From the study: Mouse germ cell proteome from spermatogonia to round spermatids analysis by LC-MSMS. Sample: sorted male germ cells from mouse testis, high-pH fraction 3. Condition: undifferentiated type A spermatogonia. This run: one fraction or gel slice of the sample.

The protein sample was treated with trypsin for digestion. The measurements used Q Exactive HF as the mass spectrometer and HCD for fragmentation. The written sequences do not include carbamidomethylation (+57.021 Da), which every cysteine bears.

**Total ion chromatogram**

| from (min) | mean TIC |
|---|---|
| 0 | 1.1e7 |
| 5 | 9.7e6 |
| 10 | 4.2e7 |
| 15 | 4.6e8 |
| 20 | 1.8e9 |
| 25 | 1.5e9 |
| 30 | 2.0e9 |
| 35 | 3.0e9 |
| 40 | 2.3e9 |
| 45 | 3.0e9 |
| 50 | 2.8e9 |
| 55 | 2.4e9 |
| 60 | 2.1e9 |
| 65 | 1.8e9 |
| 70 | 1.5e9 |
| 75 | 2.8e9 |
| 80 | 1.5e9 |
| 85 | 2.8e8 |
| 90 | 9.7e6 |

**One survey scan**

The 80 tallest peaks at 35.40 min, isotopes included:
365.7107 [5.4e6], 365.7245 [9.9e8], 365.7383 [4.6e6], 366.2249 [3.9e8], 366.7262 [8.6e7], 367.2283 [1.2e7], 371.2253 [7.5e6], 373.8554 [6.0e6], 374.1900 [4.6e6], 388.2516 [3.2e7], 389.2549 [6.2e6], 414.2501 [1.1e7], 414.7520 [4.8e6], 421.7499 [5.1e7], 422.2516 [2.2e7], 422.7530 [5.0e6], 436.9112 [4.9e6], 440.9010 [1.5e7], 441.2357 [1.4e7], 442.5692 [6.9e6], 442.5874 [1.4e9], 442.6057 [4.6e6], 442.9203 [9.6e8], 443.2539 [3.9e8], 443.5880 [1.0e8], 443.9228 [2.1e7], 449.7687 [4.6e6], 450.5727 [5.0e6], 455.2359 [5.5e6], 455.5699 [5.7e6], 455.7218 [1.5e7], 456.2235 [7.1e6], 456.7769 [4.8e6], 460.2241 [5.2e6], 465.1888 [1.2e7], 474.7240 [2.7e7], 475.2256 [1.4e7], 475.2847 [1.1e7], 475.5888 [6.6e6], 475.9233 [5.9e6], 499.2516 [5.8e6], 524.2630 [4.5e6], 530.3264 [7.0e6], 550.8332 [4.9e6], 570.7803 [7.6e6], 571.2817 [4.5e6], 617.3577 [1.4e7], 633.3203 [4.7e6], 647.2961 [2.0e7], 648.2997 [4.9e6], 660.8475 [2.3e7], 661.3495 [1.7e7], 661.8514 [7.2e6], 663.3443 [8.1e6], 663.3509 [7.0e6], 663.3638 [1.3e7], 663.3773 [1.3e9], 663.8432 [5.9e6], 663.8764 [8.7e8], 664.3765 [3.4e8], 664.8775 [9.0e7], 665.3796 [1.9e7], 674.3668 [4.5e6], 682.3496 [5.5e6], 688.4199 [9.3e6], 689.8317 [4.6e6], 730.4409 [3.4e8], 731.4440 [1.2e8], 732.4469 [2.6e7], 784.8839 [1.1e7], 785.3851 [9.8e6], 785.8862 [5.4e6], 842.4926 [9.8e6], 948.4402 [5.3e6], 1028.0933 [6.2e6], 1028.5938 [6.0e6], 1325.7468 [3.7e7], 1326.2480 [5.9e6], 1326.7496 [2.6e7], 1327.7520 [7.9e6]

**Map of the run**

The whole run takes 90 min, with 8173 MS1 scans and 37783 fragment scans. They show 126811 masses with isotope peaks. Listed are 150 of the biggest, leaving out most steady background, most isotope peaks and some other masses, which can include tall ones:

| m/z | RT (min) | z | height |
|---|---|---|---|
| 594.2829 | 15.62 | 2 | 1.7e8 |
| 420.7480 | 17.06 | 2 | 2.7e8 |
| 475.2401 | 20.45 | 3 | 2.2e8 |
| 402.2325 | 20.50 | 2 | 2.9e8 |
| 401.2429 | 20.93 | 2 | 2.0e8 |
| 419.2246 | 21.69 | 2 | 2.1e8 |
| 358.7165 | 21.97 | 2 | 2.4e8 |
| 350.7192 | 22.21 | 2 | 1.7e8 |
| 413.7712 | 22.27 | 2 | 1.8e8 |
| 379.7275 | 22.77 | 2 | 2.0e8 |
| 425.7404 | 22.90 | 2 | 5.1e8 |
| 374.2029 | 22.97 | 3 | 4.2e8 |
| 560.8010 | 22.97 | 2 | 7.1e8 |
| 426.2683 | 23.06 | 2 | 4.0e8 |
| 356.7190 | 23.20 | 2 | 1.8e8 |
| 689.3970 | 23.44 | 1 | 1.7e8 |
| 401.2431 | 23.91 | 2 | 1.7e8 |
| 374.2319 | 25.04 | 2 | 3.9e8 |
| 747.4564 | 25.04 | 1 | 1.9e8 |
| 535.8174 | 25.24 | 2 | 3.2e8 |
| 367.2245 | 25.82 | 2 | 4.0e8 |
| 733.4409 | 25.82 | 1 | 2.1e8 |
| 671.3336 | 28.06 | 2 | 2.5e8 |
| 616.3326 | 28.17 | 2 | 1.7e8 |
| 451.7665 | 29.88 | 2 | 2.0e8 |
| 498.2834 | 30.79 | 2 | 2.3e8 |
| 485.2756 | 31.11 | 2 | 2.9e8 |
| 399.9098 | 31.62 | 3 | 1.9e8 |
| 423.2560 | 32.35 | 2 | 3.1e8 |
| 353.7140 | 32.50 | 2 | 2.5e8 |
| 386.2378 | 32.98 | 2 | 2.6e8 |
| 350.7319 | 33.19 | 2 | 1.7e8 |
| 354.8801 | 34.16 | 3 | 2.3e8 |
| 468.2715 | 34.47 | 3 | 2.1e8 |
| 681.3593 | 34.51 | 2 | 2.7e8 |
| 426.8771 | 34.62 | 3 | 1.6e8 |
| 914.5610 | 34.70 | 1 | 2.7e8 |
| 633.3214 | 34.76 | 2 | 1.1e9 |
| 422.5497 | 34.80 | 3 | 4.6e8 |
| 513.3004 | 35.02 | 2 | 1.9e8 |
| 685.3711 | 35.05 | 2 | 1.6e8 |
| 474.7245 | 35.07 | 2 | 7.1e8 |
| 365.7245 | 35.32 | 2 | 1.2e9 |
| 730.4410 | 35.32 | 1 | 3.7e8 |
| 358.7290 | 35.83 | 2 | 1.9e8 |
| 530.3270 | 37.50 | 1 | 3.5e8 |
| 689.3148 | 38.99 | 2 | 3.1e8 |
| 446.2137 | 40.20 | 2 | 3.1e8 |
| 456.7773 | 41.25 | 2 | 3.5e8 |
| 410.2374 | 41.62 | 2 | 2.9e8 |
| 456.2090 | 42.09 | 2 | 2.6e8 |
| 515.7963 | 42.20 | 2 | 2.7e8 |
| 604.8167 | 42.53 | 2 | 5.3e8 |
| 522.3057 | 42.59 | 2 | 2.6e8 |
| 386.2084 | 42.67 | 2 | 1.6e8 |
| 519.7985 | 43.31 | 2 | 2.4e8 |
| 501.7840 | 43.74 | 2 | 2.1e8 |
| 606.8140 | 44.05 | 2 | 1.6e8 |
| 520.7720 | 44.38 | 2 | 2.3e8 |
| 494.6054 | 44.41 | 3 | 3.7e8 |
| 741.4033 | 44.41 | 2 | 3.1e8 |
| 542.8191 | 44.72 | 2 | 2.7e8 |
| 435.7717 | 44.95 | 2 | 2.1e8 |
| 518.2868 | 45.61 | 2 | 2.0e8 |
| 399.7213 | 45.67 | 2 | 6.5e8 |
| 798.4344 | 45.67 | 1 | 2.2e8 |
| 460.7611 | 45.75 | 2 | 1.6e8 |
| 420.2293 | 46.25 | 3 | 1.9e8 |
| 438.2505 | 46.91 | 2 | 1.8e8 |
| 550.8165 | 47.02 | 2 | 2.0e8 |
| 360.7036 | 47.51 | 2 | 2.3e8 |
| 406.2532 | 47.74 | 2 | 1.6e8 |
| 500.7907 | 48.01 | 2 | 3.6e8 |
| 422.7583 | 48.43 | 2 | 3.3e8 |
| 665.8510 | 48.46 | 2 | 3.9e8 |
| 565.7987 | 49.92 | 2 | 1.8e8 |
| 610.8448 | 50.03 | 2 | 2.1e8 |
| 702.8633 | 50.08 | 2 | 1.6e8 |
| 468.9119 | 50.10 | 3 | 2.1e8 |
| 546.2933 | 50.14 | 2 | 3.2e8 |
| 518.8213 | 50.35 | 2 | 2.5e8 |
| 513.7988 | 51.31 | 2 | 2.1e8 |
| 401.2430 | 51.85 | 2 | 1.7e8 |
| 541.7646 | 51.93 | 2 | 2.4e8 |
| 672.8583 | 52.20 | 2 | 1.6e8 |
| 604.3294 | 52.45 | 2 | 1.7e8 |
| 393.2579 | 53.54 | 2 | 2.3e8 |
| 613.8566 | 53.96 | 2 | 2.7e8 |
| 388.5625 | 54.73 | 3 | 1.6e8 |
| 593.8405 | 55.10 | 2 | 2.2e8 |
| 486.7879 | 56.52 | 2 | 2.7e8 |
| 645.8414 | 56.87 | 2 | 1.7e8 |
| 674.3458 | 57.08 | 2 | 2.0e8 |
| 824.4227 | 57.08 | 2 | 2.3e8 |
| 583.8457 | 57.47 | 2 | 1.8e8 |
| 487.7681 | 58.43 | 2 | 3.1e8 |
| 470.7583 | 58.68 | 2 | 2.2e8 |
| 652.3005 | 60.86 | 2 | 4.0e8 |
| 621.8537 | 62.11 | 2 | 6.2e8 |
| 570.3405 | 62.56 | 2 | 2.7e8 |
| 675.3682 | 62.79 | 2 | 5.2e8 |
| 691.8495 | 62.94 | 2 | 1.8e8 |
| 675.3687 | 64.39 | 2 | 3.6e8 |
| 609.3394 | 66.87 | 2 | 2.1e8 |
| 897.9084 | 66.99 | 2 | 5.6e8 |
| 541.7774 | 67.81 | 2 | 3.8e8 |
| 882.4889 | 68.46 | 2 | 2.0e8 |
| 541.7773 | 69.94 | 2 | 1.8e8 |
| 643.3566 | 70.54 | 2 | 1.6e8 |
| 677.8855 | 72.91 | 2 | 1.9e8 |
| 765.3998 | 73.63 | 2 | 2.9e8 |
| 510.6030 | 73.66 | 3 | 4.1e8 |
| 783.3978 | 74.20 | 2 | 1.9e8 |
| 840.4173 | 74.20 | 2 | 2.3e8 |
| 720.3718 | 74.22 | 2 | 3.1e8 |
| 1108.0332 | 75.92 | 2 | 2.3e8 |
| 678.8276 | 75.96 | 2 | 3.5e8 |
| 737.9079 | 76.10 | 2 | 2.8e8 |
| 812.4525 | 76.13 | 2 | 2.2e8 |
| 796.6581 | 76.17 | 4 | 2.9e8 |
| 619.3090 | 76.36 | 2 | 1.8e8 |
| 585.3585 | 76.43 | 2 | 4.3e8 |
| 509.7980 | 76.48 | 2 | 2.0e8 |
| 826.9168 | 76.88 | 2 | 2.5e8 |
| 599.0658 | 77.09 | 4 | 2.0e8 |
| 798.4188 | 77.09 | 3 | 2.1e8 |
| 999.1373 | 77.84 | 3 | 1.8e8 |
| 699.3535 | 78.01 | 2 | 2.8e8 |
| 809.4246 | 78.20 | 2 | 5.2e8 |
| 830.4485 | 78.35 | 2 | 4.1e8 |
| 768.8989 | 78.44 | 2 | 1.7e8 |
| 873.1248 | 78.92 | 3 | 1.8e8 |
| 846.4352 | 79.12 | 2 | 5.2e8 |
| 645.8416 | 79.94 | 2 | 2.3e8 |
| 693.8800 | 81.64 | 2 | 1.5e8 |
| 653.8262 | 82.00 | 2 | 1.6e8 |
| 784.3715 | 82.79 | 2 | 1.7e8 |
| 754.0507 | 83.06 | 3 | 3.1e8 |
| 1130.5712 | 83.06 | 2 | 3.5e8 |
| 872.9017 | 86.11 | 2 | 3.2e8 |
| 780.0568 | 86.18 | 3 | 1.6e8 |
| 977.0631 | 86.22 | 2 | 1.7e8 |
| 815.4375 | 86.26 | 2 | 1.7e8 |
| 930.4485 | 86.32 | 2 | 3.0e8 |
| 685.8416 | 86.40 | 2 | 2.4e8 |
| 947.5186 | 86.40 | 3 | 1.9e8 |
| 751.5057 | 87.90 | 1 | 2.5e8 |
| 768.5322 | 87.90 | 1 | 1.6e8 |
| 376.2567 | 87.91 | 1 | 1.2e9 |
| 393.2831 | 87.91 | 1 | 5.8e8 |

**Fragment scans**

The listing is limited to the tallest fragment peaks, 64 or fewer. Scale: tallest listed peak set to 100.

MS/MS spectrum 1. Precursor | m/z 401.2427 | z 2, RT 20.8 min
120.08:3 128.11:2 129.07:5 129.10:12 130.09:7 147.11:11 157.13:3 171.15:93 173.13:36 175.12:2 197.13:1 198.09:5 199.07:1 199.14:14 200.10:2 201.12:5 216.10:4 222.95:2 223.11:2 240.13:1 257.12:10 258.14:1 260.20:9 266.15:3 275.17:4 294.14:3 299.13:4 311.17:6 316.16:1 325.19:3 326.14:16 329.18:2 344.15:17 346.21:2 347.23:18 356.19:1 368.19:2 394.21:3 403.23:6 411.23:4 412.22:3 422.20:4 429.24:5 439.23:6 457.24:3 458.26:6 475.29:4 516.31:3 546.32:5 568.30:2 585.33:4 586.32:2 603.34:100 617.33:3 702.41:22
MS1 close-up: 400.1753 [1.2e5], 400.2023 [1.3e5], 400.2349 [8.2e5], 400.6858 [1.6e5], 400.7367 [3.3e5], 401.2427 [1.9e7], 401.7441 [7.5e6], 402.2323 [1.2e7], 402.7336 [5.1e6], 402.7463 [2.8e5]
Labelled peaks:
  147.11 y1
  260.20 y2
  347.23 y3
  475.29 y4
  546.32 y5
  603.34 y6
  702.41 y7
  199.14 b2
  129.10 y1-18
  130.09 y1-17
  458.26 y4-17
  585.33 y6-18
  171.15 a2
  129.07 GA internal
  198.09 QS-18 internal
  200.10 AQ internal
  216.10 QS internal
  257.12 GAQ internal
  311.17 QSL-18 internal
  329.18 QSL internal
  344.15 GAQS internal
  356.19 VGAQ internal
Top candidate: VVGAQSLK
Match confidence: 99%
Also possible: nothing close
Further peaks fit a co-eluting peptide: TVSLGAGAK (2+), giving b2 201.12, y3 275.17, y4 346.21, y5 403.23, y6 516.31

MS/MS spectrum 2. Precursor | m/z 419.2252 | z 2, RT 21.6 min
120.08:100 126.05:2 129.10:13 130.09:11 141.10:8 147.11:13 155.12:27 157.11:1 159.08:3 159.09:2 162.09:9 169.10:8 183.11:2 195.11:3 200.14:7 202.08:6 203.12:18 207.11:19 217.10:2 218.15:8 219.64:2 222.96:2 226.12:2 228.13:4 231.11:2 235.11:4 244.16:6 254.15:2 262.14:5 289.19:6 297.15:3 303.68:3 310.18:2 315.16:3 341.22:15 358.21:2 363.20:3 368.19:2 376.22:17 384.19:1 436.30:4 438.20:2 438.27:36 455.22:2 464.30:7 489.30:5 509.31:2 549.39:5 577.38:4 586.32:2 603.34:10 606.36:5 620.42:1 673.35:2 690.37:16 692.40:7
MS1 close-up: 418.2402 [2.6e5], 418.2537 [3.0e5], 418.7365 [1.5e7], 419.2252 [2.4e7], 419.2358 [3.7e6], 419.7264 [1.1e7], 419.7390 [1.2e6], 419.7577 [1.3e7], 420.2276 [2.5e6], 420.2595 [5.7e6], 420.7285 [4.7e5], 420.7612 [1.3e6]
Labelled peaks:
  147.11 y1
  218.15 y2
  289.19 y3
  376.22 y4
  489.30 y5
  603.34 y6
  690.37 y7
  235.11 b2
  129.10 y1-18
  130.09 y1-17
  200.14 y2-18
  358.21 y4-18
  586.32 y6-17
  673.35 y7-17
  217.10 b2-18
  207.11 a2
  159.08 SA internal
  202.08 SN internal
  228.13 NI internal
  297.15 SNI-18 internal
  315.16 SNI internal
  120.08 imm F
Top candidate: FSNISAAK
Match confidence: 99%
Also possible: nothing close
Further peaks fit a co-eluting peptide: VMPAPPPK (2+), giving b2 231.11, y2 244.16, y3 341.22, y4 438.27, y5 509.31, y6 606.36

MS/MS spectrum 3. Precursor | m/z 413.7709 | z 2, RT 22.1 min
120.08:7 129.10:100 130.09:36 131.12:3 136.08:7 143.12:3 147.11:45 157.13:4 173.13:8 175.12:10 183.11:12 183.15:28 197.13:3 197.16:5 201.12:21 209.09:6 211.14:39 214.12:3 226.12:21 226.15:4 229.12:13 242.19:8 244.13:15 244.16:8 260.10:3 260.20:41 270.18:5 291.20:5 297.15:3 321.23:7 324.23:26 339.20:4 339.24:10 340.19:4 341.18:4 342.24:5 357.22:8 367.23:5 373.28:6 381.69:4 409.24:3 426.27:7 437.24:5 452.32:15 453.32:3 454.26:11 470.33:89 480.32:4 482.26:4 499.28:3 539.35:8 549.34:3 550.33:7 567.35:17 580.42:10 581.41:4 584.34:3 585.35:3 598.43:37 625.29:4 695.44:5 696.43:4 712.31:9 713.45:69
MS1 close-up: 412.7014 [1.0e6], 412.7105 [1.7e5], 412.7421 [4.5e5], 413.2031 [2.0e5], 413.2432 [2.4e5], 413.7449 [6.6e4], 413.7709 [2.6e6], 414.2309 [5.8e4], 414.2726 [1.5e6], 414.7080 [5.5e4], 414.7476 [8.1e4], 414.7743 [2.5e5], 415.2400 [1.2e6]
Labelled peaks:
  147.11 y1
  260.20 y2
  373.28 y3
  470.33 y4
  598.43 y5
  713.45 y6
  229.12 b2
  454.26 b4
  567.35 b5
  129.10 y1-18
  130.09 y1-17
  242.19 y2-18
  452.32 y4-18
  291.20 y5-17^2+
  695.44 y6-18
  339.20 b3-18
  340.19 b3-17
  437.24 b4-17
  549.34 b5-18
  550.33 b5-17
  201.12 a2
  426.27 a4
  539.35 a5
  183.15 PI-28 internal
  211.14 PI internal
  226.15 KP internal
  244.13 DK internal
  324.23 PIL internal
  339.24 KPI internal
  341.18 DKP internal
Top candidate: IDKPILK
Match confidence: 99%
Also possible: nothing close

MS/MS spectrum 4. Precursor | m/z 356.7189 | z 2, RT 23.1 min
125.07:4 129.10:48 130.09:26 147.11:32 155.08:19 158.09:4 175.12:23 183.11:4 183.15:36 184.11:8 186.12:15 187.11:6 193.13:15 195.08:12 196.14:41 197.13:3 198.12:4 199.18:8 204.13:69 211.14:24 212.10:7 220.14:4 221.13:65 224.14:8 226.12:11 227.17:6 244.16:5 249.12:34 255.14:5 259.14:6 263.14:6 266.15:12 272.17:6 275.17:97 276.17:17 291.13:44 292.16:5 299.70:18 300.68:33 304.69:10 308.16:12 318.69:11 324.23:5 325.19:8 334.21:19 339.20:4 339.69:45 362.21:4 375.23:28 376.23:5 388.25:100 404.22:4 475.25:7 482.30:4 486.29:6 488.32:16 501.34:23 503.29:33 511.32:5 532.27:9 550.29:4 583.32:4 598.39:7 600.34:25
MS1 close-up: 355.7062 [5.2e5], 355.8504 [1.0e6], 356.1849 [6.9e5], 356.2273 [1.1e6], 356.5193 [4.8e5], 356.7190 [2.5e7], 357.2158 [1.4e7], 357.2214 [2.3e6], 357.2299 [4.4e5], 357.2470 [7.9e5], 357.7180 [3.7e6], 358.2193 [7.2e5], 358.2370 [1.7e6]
Labelled peaks:
  147.11 y1
  204.13 y2
  275.17 y3
  388.25 y4
  501.34 y5
  598.39 y6
  299.70 y6^2+
  212.10 b2
  325.19 b3
  129.10 y1-18
  130.09 y1-17
  186.12 y2-18
  187.11 y2-17
  195.08 b2-17
  308.16 b3-17
  184.11 a2
  324.23 PLI internal
Top candidate: NPLIAGK
Match confidence: 99%
Also possible: nothing close

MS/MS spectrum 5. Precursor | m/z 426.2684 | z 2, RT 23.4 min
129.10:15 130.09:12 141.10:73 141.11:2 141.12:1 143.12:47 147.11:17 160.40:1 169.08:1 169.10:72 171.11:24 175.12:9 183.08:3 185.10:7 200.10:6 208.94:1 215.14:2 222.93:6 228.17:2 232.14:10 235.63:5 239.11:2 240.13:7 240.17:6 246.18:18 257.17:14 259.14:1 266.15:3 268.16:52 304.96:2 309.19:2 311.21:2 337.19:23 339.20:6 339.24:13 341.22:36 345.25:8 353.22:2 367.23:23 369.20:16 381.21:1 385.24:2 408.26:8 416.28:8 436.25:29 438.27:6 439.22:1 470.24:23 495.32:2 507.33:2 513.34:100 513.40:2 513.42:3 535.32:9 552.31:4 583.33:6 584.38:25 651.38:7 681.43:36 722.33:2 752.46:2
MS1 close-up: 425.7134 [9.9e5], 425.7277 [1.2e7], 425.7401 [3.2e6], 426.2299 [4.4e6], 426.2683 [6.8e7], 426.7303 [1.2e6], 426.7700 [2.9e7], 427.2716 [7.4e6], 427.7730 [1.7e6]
Labelled peaks:
  147.11 y1
  246.18 y2
  345.25 y3
  416.28 y4
  513.34 y5
  257.17 y5^2+
  584.38 y6
  681.43 y7
  341.22 y7^2+
  752.46 y8
  171.11 b2
  268.16 b3
  339.20 b4
  436.25 b5
  129.10 y1-18
  130.09 y1-17
  228.17 y2-18
  143.12 a2
  240.17 a3
  311.21 a4
  408.26 a5
  141.10 AP-28 internal
  169.10 AP internal
  240.13 APA internal
  266.15 PAP internal
  337.19 APAP internal
  367.23 PAVV internal
  535.32 PAPAVV internal
Top candidate: VAPAPAVVK
Match confidence: 99%
Also possible: nothing close

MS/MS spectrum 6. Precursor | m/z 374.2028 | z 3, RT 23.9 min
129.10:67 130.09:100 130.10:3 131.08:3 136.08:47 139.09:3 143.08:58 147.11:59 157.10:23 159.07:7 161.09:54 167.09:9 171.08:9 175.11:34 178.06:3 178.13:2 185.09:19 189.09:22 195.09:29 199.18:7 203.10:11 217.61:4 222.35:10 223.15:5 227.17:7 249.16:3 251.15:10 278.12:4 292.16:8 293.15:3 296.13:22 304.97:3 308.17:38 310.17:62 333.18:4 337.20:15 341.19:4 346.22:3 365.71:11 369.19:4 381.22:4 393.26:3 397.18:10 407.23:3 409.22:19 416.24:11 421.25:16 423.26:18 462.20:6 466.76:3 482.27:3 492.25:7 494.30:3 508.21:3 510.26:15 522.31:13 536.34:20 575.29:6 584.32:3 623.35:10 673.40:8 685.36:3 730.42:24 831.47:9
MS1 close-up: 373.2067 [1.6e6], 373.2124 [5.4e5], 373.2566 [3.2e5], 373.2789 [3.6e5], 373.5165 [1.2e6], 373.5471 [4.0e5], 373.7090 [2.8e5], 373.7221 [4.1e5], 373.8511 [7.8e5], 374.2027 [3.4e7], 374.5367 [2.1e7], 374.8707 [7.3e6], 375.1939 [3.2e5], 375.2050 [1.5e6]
Labelled peaks:
  147.11 y1
  310.17 y2
  423.26 y3
  536.34 y4
  673.40 y5
  337.20 y5^2+
  730.42 y6
  365.71 y6^2+
  831.47 y7
  416.24 y7^2+
  466.76 y8^2+
  189.09 b2
  129.10 y1-18
  130.09 y1-17
  292.16 y2-18
  293.15 y2-17
  407.23 y7-18^2+
  171.08 b2-18
  161.09 a2
  131.08 TG-28 internal
  159.07 TG internal
  167.09 GH-28 internal
  175.11 TT-28 internal
  185.09 TT-18 internal
  195.09 GH internal
  199.18 LI-28 internal
  203.10 TT internal
  223.15 HL-28 internal
  227.17 LI internal
  251.15 HL internal
  278.12 TGH-18 internal
  296.13 TGH internal
  308.17 GHL internal
  397.18 TTGH internal
  409.22 TGHL internal
  421.25 GHLI internal
  136.08 imm Y
Top candidate: STTTGHLIYK
Match confidence: 99%
Also possible: nothing close

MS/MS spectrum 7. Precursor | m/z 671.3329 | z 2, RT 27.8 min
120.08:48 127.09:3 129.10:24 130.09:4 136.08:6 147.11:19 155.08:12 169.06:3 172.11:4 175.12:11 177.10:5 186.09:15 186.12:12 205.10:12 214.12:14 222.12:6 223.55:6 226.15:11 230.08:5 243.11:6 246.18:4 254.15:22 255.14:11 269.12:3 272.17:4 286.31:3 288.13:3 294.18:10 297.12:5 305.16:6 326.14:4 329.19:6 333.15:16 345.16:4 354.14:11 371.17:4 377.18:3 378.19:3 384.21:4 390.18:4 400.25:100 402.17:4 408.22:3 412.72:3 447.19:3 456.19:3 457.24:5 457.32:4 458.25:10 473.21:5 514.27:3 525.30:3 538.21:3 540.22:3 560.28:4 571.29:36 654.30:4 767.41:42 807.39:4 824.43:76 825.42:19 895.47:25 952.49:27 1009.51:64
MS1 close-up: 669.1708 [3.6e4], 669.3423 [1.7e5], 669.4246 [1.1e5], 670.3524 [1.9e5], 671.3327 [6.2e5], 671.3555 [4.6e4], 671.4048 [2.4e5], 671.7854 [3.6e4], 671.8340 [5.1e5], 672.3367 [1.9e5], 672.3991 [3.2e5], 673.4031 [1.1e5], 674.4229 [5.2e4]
Labelled peaks:
  175.12 y1
  272.17 y2
  329.19 y3
  457.24 y4
  514.27 y5
  571.29 y6
  767.41 y8
  384.21 y8^2+
  824.43 y9
  412.72 y9^2+
  895.47 y10
  952.49 y11
  1009.51 y12
  205.10 b2
  333.15 b3
  390.18 b4
  447.19 b5
  255.14 y2-17
  654.30 b8-18
  177.10 a2
  305.16 a3
  127.09 GP-28 internal
  155.08 GP internal
  186.09 GQ internal
  214.12 VGG internal
  243.11 GQG internal
  254.15 GPV internal
  120.08 imm F
Top candidate: FGQGGAGPVGGQGPR
Match confidence: 99%
Also possible: nothing close

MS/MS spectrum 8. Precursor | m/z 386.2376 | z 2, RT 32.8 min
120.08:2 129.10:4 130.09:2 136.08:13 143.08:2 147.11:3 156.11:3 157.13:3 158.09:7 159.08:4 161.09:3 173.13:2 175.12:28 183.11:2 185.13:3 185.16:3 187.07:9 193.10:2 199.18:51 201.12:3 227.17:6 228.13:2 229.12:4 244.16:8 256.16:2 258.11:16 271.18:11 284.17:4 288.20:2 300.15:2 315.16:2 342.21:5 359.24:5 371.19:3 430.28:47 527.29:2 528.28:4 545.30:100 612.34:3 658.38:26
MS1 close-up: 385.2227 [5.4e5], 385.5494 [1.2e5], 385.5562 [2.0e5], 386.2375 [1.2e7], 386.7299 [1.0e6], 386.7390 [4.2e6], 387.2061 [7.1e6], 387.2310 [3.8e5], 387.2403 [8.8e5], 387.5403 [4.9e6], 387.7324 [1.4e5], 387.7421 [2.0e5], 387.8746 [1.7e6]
Labelled peaks:
  175.12 y1
  288.20 y2
  359.24 y3
  430.28 y4
  545.30 y5
  658.38 y6
  227.17 b2
  158.09 y1-17
  271.18 y2-17
  342.21 y3-17
  527.29 y5-18
  528.28 y5-17
  199.18 a2
  143.08 AA internal
  157.13 AL-28 internal
  159.08 DA-28 internal
  185.13 AL internal
  187.07 DA internal
  201.12 ID-28 internal
  229.12 ID internal
  256.16 AAL internal
  258.11 DAA internal
  300.15 IDA internal
  371.19 IDAA internal
Top candidate: IIDAALR
Match confidence: 99%
Also possible: nothing close

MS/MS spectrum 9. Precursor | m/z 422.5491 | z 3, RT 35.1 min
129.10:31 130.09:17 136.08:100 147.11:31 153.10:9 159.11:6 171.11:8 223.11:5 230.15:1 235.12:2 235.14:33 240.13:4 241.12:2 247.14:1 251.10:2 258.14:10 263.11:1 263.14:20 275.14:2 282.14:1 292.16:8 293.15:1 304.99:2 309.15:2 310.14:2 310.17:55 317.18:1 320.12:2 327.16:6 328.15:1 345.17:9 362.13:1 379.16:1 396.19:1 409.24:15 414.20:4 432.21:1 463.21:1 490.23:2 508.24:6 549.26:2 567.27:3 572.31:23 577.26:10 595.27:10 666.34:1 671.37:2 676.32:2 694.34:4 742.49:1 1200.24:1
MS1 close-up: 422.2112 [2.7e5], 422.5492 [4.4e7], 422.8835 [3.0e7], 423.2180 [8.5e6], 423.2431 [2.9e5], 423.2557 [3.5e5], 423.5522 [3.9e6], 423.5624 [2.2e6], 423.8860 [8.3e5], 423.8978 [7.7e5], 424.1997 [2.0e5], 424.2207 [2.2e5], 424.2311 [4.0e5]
Labelled peaks:
  147.11 y1
  310.17 y2
  409.24 y3
  572.31 y4
  671.37 y5
  258.14 b2
  345.17 b3
  508.24 b4
  595.27 b5
  694.34 b6
  129.10 y1-18
  130.09 y1-17
  292.16 y2-18
  293.15 y2-17
  240.13 b2-18
  241.12 b2-17
  327.16 b3-18
  328.15 b3-17
  490.23 b4-18
  577.26 b5-18
  676.32 b6-18
  230.15 a2
  317.18 a3
  567.27 a5
  666.34 a6
  223.11 SY-28 internal
  235.14 VY-28 internal
  251.10 SY internal
  263.14 VY internal
  136.08 imm Y
Top candidate: KESYSVYVYK
Match confidence: 99%
Also possible: nothing close

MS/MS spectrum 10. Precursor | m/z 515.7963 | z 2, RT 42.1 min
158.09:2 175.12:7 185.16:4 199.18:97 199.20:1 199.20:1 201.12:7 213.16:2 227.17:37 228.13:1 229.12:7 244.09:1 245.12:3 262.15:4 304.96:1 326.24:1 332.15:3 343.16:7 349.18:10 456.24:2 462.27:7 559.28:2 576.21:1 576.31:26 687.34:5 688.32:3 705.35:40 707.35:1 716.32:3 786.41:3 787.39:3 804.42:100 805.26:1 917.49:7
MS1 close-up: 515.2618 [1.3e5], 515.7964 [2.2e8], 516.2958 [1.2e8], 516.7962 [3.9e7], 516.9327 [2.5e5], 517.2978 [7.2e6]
Labelled peaks:
  175.12 y1
  262.15 y2
  349.18 y3
  462.27 y4
  576.31 y5
  705.35 y6
  804.42 y7
  917.49 y8
  227.17 b2
  326.24 b3
  158.09 y1-17
  245.12 y2-17
  332.15 y3-17
  559.28 y5-17
  687.34 y6-18
  688.32 y6-17
  786.41 y7-18
  787.39 y7-17
  199.18 a2
  185.16 IV-28 internal
  201.12 LS internal
  213.16 IV internal
  228.13 NL internal
  229.12 VE internal
  244.09 EN internal
  343.16 VEN internal
  456.24 IVEN internal
Top candidate: LIVENLSSR
Match confidence: 99%
Also possible: nothing close

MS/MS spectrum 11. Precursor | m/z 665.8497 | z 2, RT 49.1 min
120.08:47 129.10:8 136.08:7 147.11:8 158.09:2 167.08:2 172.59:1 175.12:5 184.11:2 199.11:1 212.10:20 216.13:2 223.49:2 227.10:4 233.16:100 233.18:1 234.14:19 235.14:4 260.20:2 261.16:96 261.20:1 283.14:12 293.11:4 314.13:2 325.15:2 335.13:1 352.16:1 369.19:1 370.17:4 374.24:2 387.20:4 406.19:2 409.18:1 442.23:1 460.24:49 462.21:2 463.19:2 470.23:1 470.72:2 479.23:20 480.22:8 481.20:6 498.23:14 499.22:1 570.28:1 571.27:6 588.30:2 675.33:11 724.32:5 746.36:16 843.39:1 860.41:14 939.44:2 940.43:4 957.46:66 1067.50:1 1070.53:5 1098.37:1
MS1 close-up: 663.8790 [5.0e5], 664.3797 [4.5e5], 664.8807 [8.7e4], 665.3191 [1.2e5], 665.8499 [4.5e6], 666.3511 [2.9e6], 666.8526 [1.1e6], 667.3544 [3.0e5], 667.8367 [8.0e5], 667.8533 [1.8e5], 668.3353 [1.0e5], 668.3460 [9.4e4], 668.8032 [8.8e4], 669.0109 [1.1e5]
Labelled peaks:
  147.11 y1
  234.14 y2
  460.24 y4
  588.30 y5
  675.33 y6
  746.36 y7
  860.41 y8
  957.46 y9
  479.23 y9^2+
  1070.53 y10
  261.16 b2
  374.24 b3
  129.10 y1-18
  216.13 y2-18
  442.23 y4-18
  570.28 y5-18
  571.27 y5-17
  939.44 y9-18
  940.43 y9-17
  470.23 y9-18^2+
  470.72 y9-17^2+
  233.16 a2
  184.11 PN-28 internal
  199.11 PE-28 internal
  212.10 PN internal
  227.10 PE internal
  283.14 PNA internal
  314.13 PES internal
  370.17 PNAS internal
  498.23 PNASQ internal
  120.08 imm F
Top candidate: FLIPNASQPESK
Match confidence: 99%
Also possible: nothing close

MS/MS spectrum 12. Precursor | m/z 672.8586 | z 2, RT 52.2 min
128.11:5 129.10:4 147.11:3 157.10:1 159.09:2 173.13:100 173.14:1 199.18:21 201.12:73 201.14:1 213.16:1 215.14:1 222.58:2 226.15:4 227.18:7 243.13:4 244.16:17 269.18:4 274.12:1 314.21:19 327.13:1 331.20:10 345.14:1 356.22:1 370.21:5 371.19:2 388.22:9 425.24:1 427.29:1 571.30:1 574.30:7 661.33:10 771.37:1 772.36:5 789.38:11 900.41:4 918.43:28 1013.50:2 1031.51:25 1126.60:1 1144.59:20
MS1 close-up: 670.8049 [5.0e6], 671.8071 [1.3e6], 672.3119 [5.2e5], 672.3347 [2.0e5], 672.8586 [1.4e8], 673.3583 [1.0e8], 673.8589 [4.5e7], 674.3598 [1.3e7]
Labelled peaks:
  147.11 y1
  244.16 y2
  331.20 y3
  388.22 y4
  574.30 y5
  661.33 y6
  789.38 y7
  918.43 y8
  1031.51 y9
  1144.59 y10
  201.12 b2
  314.21 b3
  427.29 b4
  129.10 y1-18
  226.15 y2-18
  370.21 y4-18
  371.19 y4-17
  771.37 y7-18
  772.36 y7-17
  900.41 y8-18
  1013.50 y9-18
  173.13 a2
  199.18 II-28 internal
  213.16 VI internal
  215.14 IE-28 internal
  227.18 II internal
  243.13 IE internal
  274.12 SW internal
  327.13 EQS-18 internal
  345.14 EQS internal
  356.22 IIE internal
  159.09 imm W
Top candidate: TVIIEQSWGSPK
Match confidence: 99%
Also possible: nothing close

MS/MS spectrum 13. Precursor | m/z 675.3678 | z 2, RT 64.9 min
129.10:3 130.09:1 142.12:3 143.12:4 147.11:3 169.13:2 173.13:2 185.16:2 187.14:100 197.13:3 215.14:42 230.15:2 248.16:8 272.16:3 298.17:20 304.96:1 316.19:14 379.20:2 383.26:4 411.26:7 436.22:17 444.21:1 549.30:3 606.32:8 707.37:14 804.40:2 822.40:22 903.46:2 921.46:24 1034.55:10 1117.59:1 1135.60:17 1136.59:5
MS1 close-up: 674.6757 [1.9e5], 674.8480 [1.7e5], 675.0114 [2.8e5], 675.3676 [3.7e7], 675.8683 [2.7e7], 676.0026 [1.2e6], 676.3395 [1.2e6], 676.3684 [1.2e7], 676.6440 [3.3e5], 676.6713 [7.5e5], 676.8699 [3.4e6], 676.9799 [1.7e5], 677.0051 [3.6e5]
Labelled peaks:
  147.11 y1
  248.16 y2
  379.20 y3
  436.22 y4
  549.30 y5
  606.32 y6
  707.37 y7
  822.40 y8
  921.46 y9
  1034.55 y10
  1135.60 y11
  215.14 b2
  316.19 b3
  129.10 y1-18
  130.09 y1-17
  230.15 y2-18
  903.46 y9-18
  1117.59 y11-18
  197.13 b2-18
  298.17 b3-18
  411.26 b4-18
  187.14 a2
  272.16 TGI internal
Top candidate: TLTIVDTGIGMTK
Match confidence: 50%
Also possible: TLTLVDTGIGMTK (50%)

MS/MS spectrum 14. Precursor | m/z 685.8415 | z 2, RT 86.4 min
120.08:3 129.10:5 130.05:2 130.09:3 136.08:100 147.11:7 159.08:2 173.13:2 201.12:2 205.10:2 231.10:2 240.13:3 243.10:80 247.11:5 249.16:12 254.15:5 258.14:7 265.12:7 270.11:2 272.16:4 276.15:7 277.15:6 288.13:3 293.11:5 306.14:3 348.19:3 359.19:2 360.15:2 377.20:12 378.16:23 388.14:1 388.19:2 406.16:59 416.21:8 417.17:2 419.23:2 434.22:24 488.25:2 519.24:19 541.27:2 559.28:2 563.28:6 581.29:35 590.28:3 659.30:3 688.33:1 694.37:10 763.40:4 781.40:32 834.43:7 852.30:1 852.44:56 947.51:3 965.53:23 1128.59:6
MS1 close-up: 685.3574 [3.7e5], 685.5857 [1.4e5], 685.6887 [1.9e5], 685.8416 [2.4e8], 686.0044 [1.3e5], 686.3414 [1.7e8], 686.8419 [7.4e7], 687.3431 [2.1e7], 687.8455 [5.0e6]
Labelled peaks:
  147.11 y1
  276.15 y2
  377.20 y3
  434.22 y4
  581.29 y5
  694.37 y6
  781.40 y7
  852.44 y8
  965.53 y9
  1128.59 y10
  243.10 b2
  406.16 b3
  519.24 b4
  590.28 b5
  129.10 y1-18
  130.09 y1-17
  258.14 y2-18
  359.19 y3-18
  416.21 y4-18
  563.28 y5-18
  763.40 y7-18
  834.43 y8-18
  947.51 y9-18
  659.30 b6-18
  378.16 a3
  159.08 AS internal
  173.13 SI-28 internal
  201.12 SI internal
  205.10 FG internal
  231.10 TE internal
  249.16 YL-28 internal
  254.15 LAS-18 internal
  265.12 EY-28 internal
  272.16 LAS internal
  277.15 YL internal
  288.13 FGT-18 internal
  293.11 EY internal
  306.14 FGT internal
  348.19 YLA internal
  419.23 ASIF internal
  120.08 imm F
  136.08 imm Y
Top candidate: (+42.01)-AEYLASIFGTEK
Match confidence: 99%
Also possible: nothing close

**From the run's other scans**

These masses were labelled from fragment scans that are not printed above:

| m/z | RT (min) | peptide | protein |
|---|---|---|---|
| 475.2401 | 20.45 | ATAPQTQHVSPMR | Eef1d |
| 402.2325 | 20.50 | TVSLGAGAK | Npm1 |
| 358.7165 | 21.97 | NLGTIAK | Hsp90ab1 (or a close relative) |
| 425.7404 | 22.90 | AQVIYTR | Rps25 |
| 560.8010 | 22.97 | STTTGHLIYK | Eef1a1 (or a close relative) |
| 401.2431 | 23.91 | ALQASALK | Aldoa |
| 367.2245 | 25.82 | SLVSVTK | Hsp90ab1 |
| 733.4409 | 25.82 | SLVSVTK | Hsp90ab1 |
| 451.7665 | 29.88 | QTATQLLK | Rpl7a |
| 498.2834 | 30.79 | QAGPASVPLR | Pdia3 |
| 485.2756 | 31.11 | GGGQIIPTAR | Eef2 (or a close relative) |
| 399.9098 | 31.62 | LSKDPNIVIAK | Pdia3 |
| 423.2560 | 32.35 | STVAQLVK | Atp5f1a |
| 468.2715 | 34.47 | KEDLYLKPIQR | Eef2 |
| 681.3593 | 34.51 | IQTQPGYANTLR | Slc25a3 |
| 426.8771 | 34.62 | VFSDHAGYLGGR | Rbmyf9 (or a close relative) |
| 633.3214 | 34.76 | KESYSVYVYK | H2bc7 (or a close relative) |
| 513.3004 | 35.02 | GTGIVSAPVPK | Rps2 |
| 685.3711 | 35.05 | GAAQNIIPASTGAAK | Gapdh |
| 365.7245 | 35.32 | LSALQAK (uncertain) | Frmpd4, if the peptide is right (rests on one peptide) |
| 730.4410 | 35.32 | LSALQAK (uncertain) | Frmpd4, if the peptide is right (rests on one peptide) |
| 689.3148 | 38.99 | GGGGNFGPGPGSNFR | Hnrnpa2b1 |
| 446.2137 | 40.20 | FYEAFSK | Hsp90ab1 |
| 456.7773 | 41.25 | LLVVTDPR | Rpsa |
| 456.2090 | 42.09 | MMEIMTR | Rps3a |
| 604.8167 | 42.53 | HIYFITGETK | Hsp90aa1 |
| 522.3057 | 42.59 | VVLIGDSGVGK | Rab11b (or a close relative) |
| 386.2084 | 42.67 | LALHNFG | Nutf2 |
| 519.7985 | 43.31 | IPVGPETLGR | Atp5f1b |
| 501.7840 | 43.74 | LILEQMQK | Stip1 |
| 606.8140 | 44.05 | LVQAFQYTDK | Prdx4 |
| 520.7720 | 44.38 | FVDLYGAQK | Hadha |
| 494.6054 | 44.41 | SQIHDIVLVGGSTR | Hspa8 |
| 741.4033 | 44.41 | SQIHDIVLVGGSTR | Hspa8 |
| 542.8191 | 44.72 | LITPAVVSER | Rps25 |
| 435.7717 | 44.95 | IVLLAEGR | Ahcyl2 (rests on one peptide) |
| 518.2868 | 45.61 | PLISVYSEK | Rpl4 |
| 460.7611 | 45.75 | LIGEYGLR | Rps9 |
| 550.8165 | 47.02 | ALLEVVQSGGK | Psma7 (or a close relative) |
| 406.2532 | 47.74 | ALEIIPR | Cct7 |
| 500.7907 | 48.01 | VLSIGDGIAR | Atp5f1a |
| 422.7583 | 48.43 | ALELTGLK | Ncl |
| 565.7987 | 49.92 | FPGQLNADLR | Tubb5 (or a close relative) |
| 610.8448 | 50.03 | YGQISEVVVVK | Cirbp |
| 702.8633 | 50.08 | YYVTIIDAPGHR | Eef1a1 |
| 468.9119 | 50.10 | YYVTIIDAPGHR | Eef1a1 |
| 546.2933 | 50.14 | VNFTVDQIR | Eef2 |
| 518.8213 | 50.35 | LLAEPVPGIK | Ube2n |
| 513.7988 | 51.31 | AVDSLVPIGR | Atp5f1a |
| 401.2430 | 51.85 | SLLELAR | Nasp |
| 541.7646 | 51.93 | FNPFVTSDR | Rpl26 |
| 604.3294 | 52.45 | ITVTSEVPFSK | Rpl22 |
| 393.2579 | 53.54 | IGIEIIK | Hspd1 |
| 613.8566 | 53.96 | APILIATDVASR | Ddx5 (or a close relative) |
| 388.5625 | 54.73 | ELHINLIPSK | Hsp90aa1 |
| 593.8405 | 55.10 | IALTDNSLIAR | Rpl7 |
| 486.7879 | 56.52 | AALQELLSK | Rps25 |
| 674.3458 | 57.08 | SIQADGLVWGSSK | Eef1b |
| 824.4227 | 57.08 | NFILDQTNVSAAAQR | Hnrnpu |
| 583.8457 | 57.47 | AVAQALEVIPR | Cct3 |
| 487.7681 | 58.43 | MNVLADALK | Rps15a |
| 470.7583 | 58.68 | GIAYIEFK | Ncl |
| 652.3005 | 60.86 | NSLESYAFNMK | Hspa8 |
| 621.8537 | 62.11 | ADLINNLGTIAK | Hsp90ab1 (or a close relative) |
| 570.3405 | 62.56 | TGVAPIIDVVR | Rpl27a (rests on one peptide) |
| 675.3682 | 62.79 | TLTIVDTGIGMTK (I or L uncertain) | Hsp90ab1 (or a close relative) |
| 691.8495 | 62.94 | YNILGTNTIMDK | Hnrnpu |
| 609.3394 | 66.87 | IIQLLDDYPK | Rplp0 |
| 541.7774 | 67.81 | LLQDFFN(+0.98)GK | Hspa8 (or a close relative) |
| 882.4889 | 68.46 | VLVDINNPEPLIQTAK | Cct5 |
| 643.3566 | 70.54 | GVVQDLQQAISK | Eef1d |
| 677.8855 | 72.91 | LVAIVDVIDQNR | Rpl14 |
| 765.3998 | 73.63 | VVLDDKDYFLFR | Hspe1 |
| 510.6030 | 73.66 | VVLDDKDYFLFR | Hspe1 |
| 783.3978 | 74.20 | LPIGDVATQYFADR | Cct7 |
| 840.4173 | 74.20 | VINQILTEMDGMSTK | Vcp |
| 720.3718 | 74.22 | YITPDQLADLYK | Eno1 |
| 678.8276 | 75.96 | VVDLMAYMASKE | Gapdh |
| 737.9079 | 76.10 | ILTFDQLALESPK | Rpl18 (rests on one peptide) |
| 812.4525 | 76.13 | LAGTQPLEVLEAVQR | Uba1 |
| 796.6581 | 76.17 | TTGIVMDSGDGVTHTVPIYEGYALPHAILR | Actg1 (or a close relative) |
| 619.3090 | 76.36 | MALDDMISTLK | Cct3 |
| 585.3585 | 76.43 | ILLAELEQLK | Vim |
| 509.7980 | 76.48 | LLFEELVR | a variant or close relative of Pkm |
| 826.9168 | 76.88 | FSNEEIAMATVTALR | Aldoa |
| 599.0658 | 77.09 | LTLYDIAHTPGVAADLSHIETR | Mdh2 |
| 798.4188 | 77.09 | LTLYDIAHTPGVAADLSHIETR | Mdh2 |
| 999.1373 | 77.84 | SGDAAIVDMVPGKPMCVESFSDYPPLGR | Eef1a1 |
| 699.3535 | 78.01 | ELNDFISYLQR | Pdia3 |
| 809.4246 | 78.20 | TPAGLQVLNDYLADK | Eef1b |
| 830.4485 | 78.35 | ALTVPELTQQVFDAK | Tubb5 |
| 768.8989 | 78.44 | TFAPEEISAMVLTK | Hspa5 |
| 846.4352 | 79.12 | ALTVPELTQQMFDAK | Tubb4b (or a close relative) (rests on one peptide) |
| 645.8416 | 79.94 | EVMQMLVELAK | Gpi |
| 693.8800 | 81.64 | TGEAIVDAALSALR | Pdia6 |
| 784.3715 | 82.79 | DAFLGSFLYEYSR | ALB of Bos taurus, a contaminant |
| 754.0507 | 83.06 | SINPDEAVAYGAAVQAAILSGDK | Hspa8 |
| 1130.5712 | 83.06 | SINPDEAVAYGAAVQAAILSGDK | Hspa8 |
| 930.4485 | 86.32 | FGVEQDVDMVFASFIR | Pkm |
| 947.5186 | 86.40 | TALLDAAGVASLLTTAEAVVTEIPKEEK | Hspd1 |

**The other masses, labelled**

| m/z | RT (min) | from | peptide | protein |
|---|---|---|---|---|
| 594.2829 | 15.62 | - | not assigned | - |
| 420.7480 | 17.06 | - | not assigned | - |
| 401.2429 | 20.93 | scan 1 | VVGAQSLK | Pgd |
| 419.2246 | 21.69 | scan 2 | FSNISAAK | Cct4 |
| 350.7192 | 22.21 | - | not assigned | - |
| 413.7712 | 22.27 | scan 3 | IDKPILK | Rpl8 |
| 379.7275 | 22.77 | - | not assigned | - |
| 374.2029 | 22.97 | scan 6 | STTTGHLIYK | Eef1a1 (or a close relative) |
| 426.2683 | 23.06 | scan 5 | VAPAPAVVK | Rpl7a |
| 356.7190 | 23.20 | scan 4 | NPLIAGK | Snrpd2 |
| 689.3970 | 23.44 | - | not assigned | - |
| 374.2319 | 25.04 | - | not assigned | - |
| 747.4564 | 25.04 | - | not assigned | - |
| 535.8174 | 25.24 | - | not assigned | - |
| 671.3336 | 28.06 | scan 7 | FGQGGAGPVGGQGPR | Sfpq |
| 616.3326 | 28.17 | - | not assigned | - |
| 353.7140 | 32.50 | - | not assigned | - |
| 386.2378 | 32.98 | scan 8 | IIDAALR | Cox5a |
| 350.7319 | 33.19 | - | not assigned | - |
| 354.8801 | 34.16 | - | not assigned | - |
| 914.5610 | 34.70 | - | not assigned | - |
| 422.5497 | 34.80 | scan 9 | KESYSVYVYK | H2bc7 (or a close relative) |
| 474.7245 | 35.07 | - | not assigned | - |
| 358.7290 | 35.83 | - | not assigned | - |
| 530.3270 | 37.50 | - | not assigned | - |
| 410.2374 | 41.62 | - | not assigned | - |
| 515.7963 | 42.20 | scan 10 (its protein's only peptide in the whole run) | LIVENLSSR | Srsf6 (or a close relative) (rests on one peptide) |
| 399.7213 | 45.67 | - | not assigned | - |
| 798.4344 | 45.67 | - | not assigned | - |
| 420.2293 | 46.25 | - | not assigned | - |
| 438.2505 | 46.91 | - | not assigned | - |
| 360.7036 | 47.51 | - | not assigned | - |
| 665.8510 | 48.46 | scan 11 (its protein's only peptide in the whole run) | FLIPNASQPESK | Ywhaz (rests on one peptide) |
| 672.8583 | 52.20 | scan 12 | TVIIEQSWGSPK | Hspd1 |
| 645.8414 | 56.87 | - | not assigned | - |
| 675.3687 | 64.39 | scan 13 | TLTIVDTGIGMTK (I or L uncertain) | Hsp90ab1 (or a close relative) |
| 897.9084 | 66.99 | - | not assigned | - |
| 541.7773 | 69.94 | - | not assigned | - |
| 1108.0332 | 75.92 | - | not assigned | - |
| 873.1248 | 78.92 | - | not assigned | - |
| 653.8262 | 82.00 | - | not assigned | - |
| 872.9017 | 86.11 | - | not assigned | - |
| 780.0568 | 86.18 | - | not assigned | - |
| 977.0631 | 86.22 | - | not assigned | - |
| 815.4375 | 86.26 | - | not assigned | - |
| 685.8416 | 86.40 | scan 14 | (+42.01)-AEYLASIFGTEK | U2af1 (or a close relative) |
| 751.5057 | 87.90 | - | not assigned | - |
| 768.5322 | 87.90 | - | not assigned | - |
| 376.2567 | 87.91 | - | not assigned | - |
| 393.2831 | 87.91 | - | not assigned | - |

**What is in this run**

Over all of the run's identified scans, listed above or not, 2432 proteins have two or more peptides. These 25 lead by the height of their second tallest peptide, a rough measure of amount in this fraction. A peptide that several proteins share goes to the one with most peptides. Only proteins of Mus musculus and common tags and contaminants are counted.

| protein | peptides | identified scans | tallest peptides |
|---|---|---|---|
| Elongation factor 1-alpha 1 (Eef1a1, P10126) | 19 | 66 | 1.2e9 1.1e9 7.1e8 |
| Heat shock protein HSP 90-beta (Hsp90ab1, P11499) | 19 | 62 | 6.2e8 5.2e8 4.0e8 |
| Heat shock cognate 71 kDa protein (Hspa8, P63017) | 24 | 84 | 5.7e8 4.5e8 4.0e8 |
| 10 kDa heat shock protein, mitochondrial (Hspe1, Q64433) | 3 | 14 | 7.2e8 4.1e8 1.3e6 |
| ATP synthase F(1) complex subunit alpha, mitochondrial (Atp5f1a, Q03265) | 11 | 21 | 3.6e8 3.1e8 2.1e8 |
| Actin, cytoplasmic 2 (Actg1, P63260) (or a close relative) | 21 | 75 | 3.0e8 2.9e8 5.6e7 |
| Elongation factor 2 (Eef2, P58252) | 17 | 38 | 3.2e8 2.9e8 2.1e8 |
| Small ribosomal subunit protein eS25 (Rps25, P62852) | 5 | 9 | 5.1e8 2.7e8 2.7e8 |
| Protein disulfide-isomerase A3 (Pdia3, P27773) | 10 | 25 | 2.8e8 2.3e8 1.9e8 |
| Nucleolin (Ncl, P09405) | 8 | 11 | 3.3e8 2.2e8 1.9e7 |
| Pyruvate kinase PKM (Pkm, P52480) | 13 | 23 | 3.0e8 2.0e8 1.2e8 |
| Large ribosomal subunit protein eL8 (Rpl7a, P12970) | 5 | 12 | 4.0e8 2.0e8 4.1e6 |
| Elongation factor 1-beta (Eef1b, O70251) | 3 | 10 | 5.2e8 2.0e8 4.1e7 |
| 60 kDa heat shock protein, mitochondrial (Hspd1, P63038) | 12 | 21 | 2.3e8 1.9e8 1.6e8 |
| Heterogeneous nuclear ribonucleoprotein U (Hnrnpu, Q8VEK3) | 15 | 26 | 2.3e8 1.8e8 3.0e7 |
| T-complex protein 1 subunit gamma (Cct3, P80318) | 9 | 24 | 1.8e8 1.8e8 9.6e7 |
| Tubulin beta-5 chain (Tubb5, P99024) | 10 | 20 | 4.1e8 1.8e8 2.5e7 |
| Fructose-bisphosphate aldolase A (Aldoa, P05064) | 7 | 14 | 2.5e8 1.7e8 7.5e6 |
| T-complex protein 1 subunit eta (Cct7, P80313) | 19 | 33 | 1.9e8 1.6e8 1.2e8 |
| Heat shock protein HSP 90-alpha (Hsp90aa1, P07901) | 13 | 31 | 5.3e8 1.6e8 2.5e7 |
| Glyceraldehyde-3-phosphate dehydrogenase (Gapdh, P16858) | 11 | 30 | 3.5e8 1.6e8 6.2e7 |
| Malate dehydrogenase, mitochondrial (Mdh2, P08249) | 7 | 15 | 2.1e8 1.6e8 1.3e8 |
| Elongation factor 1-delta (Eef1d, P57776) | 4 | 9 | 2.2e8 1.6e8 9.4e6 |
| Small ribosomal subunit protein uS4 (Rps9, Q6ZWN5) | 2 | 4 | 1.8e8 1.6e8 |
| Trifunctional enzyme subunit alpha, mitochondrial (Hadha, Q8BMS1) | 13 | 27 | 2.3e8 1.5e8 1.0e8 |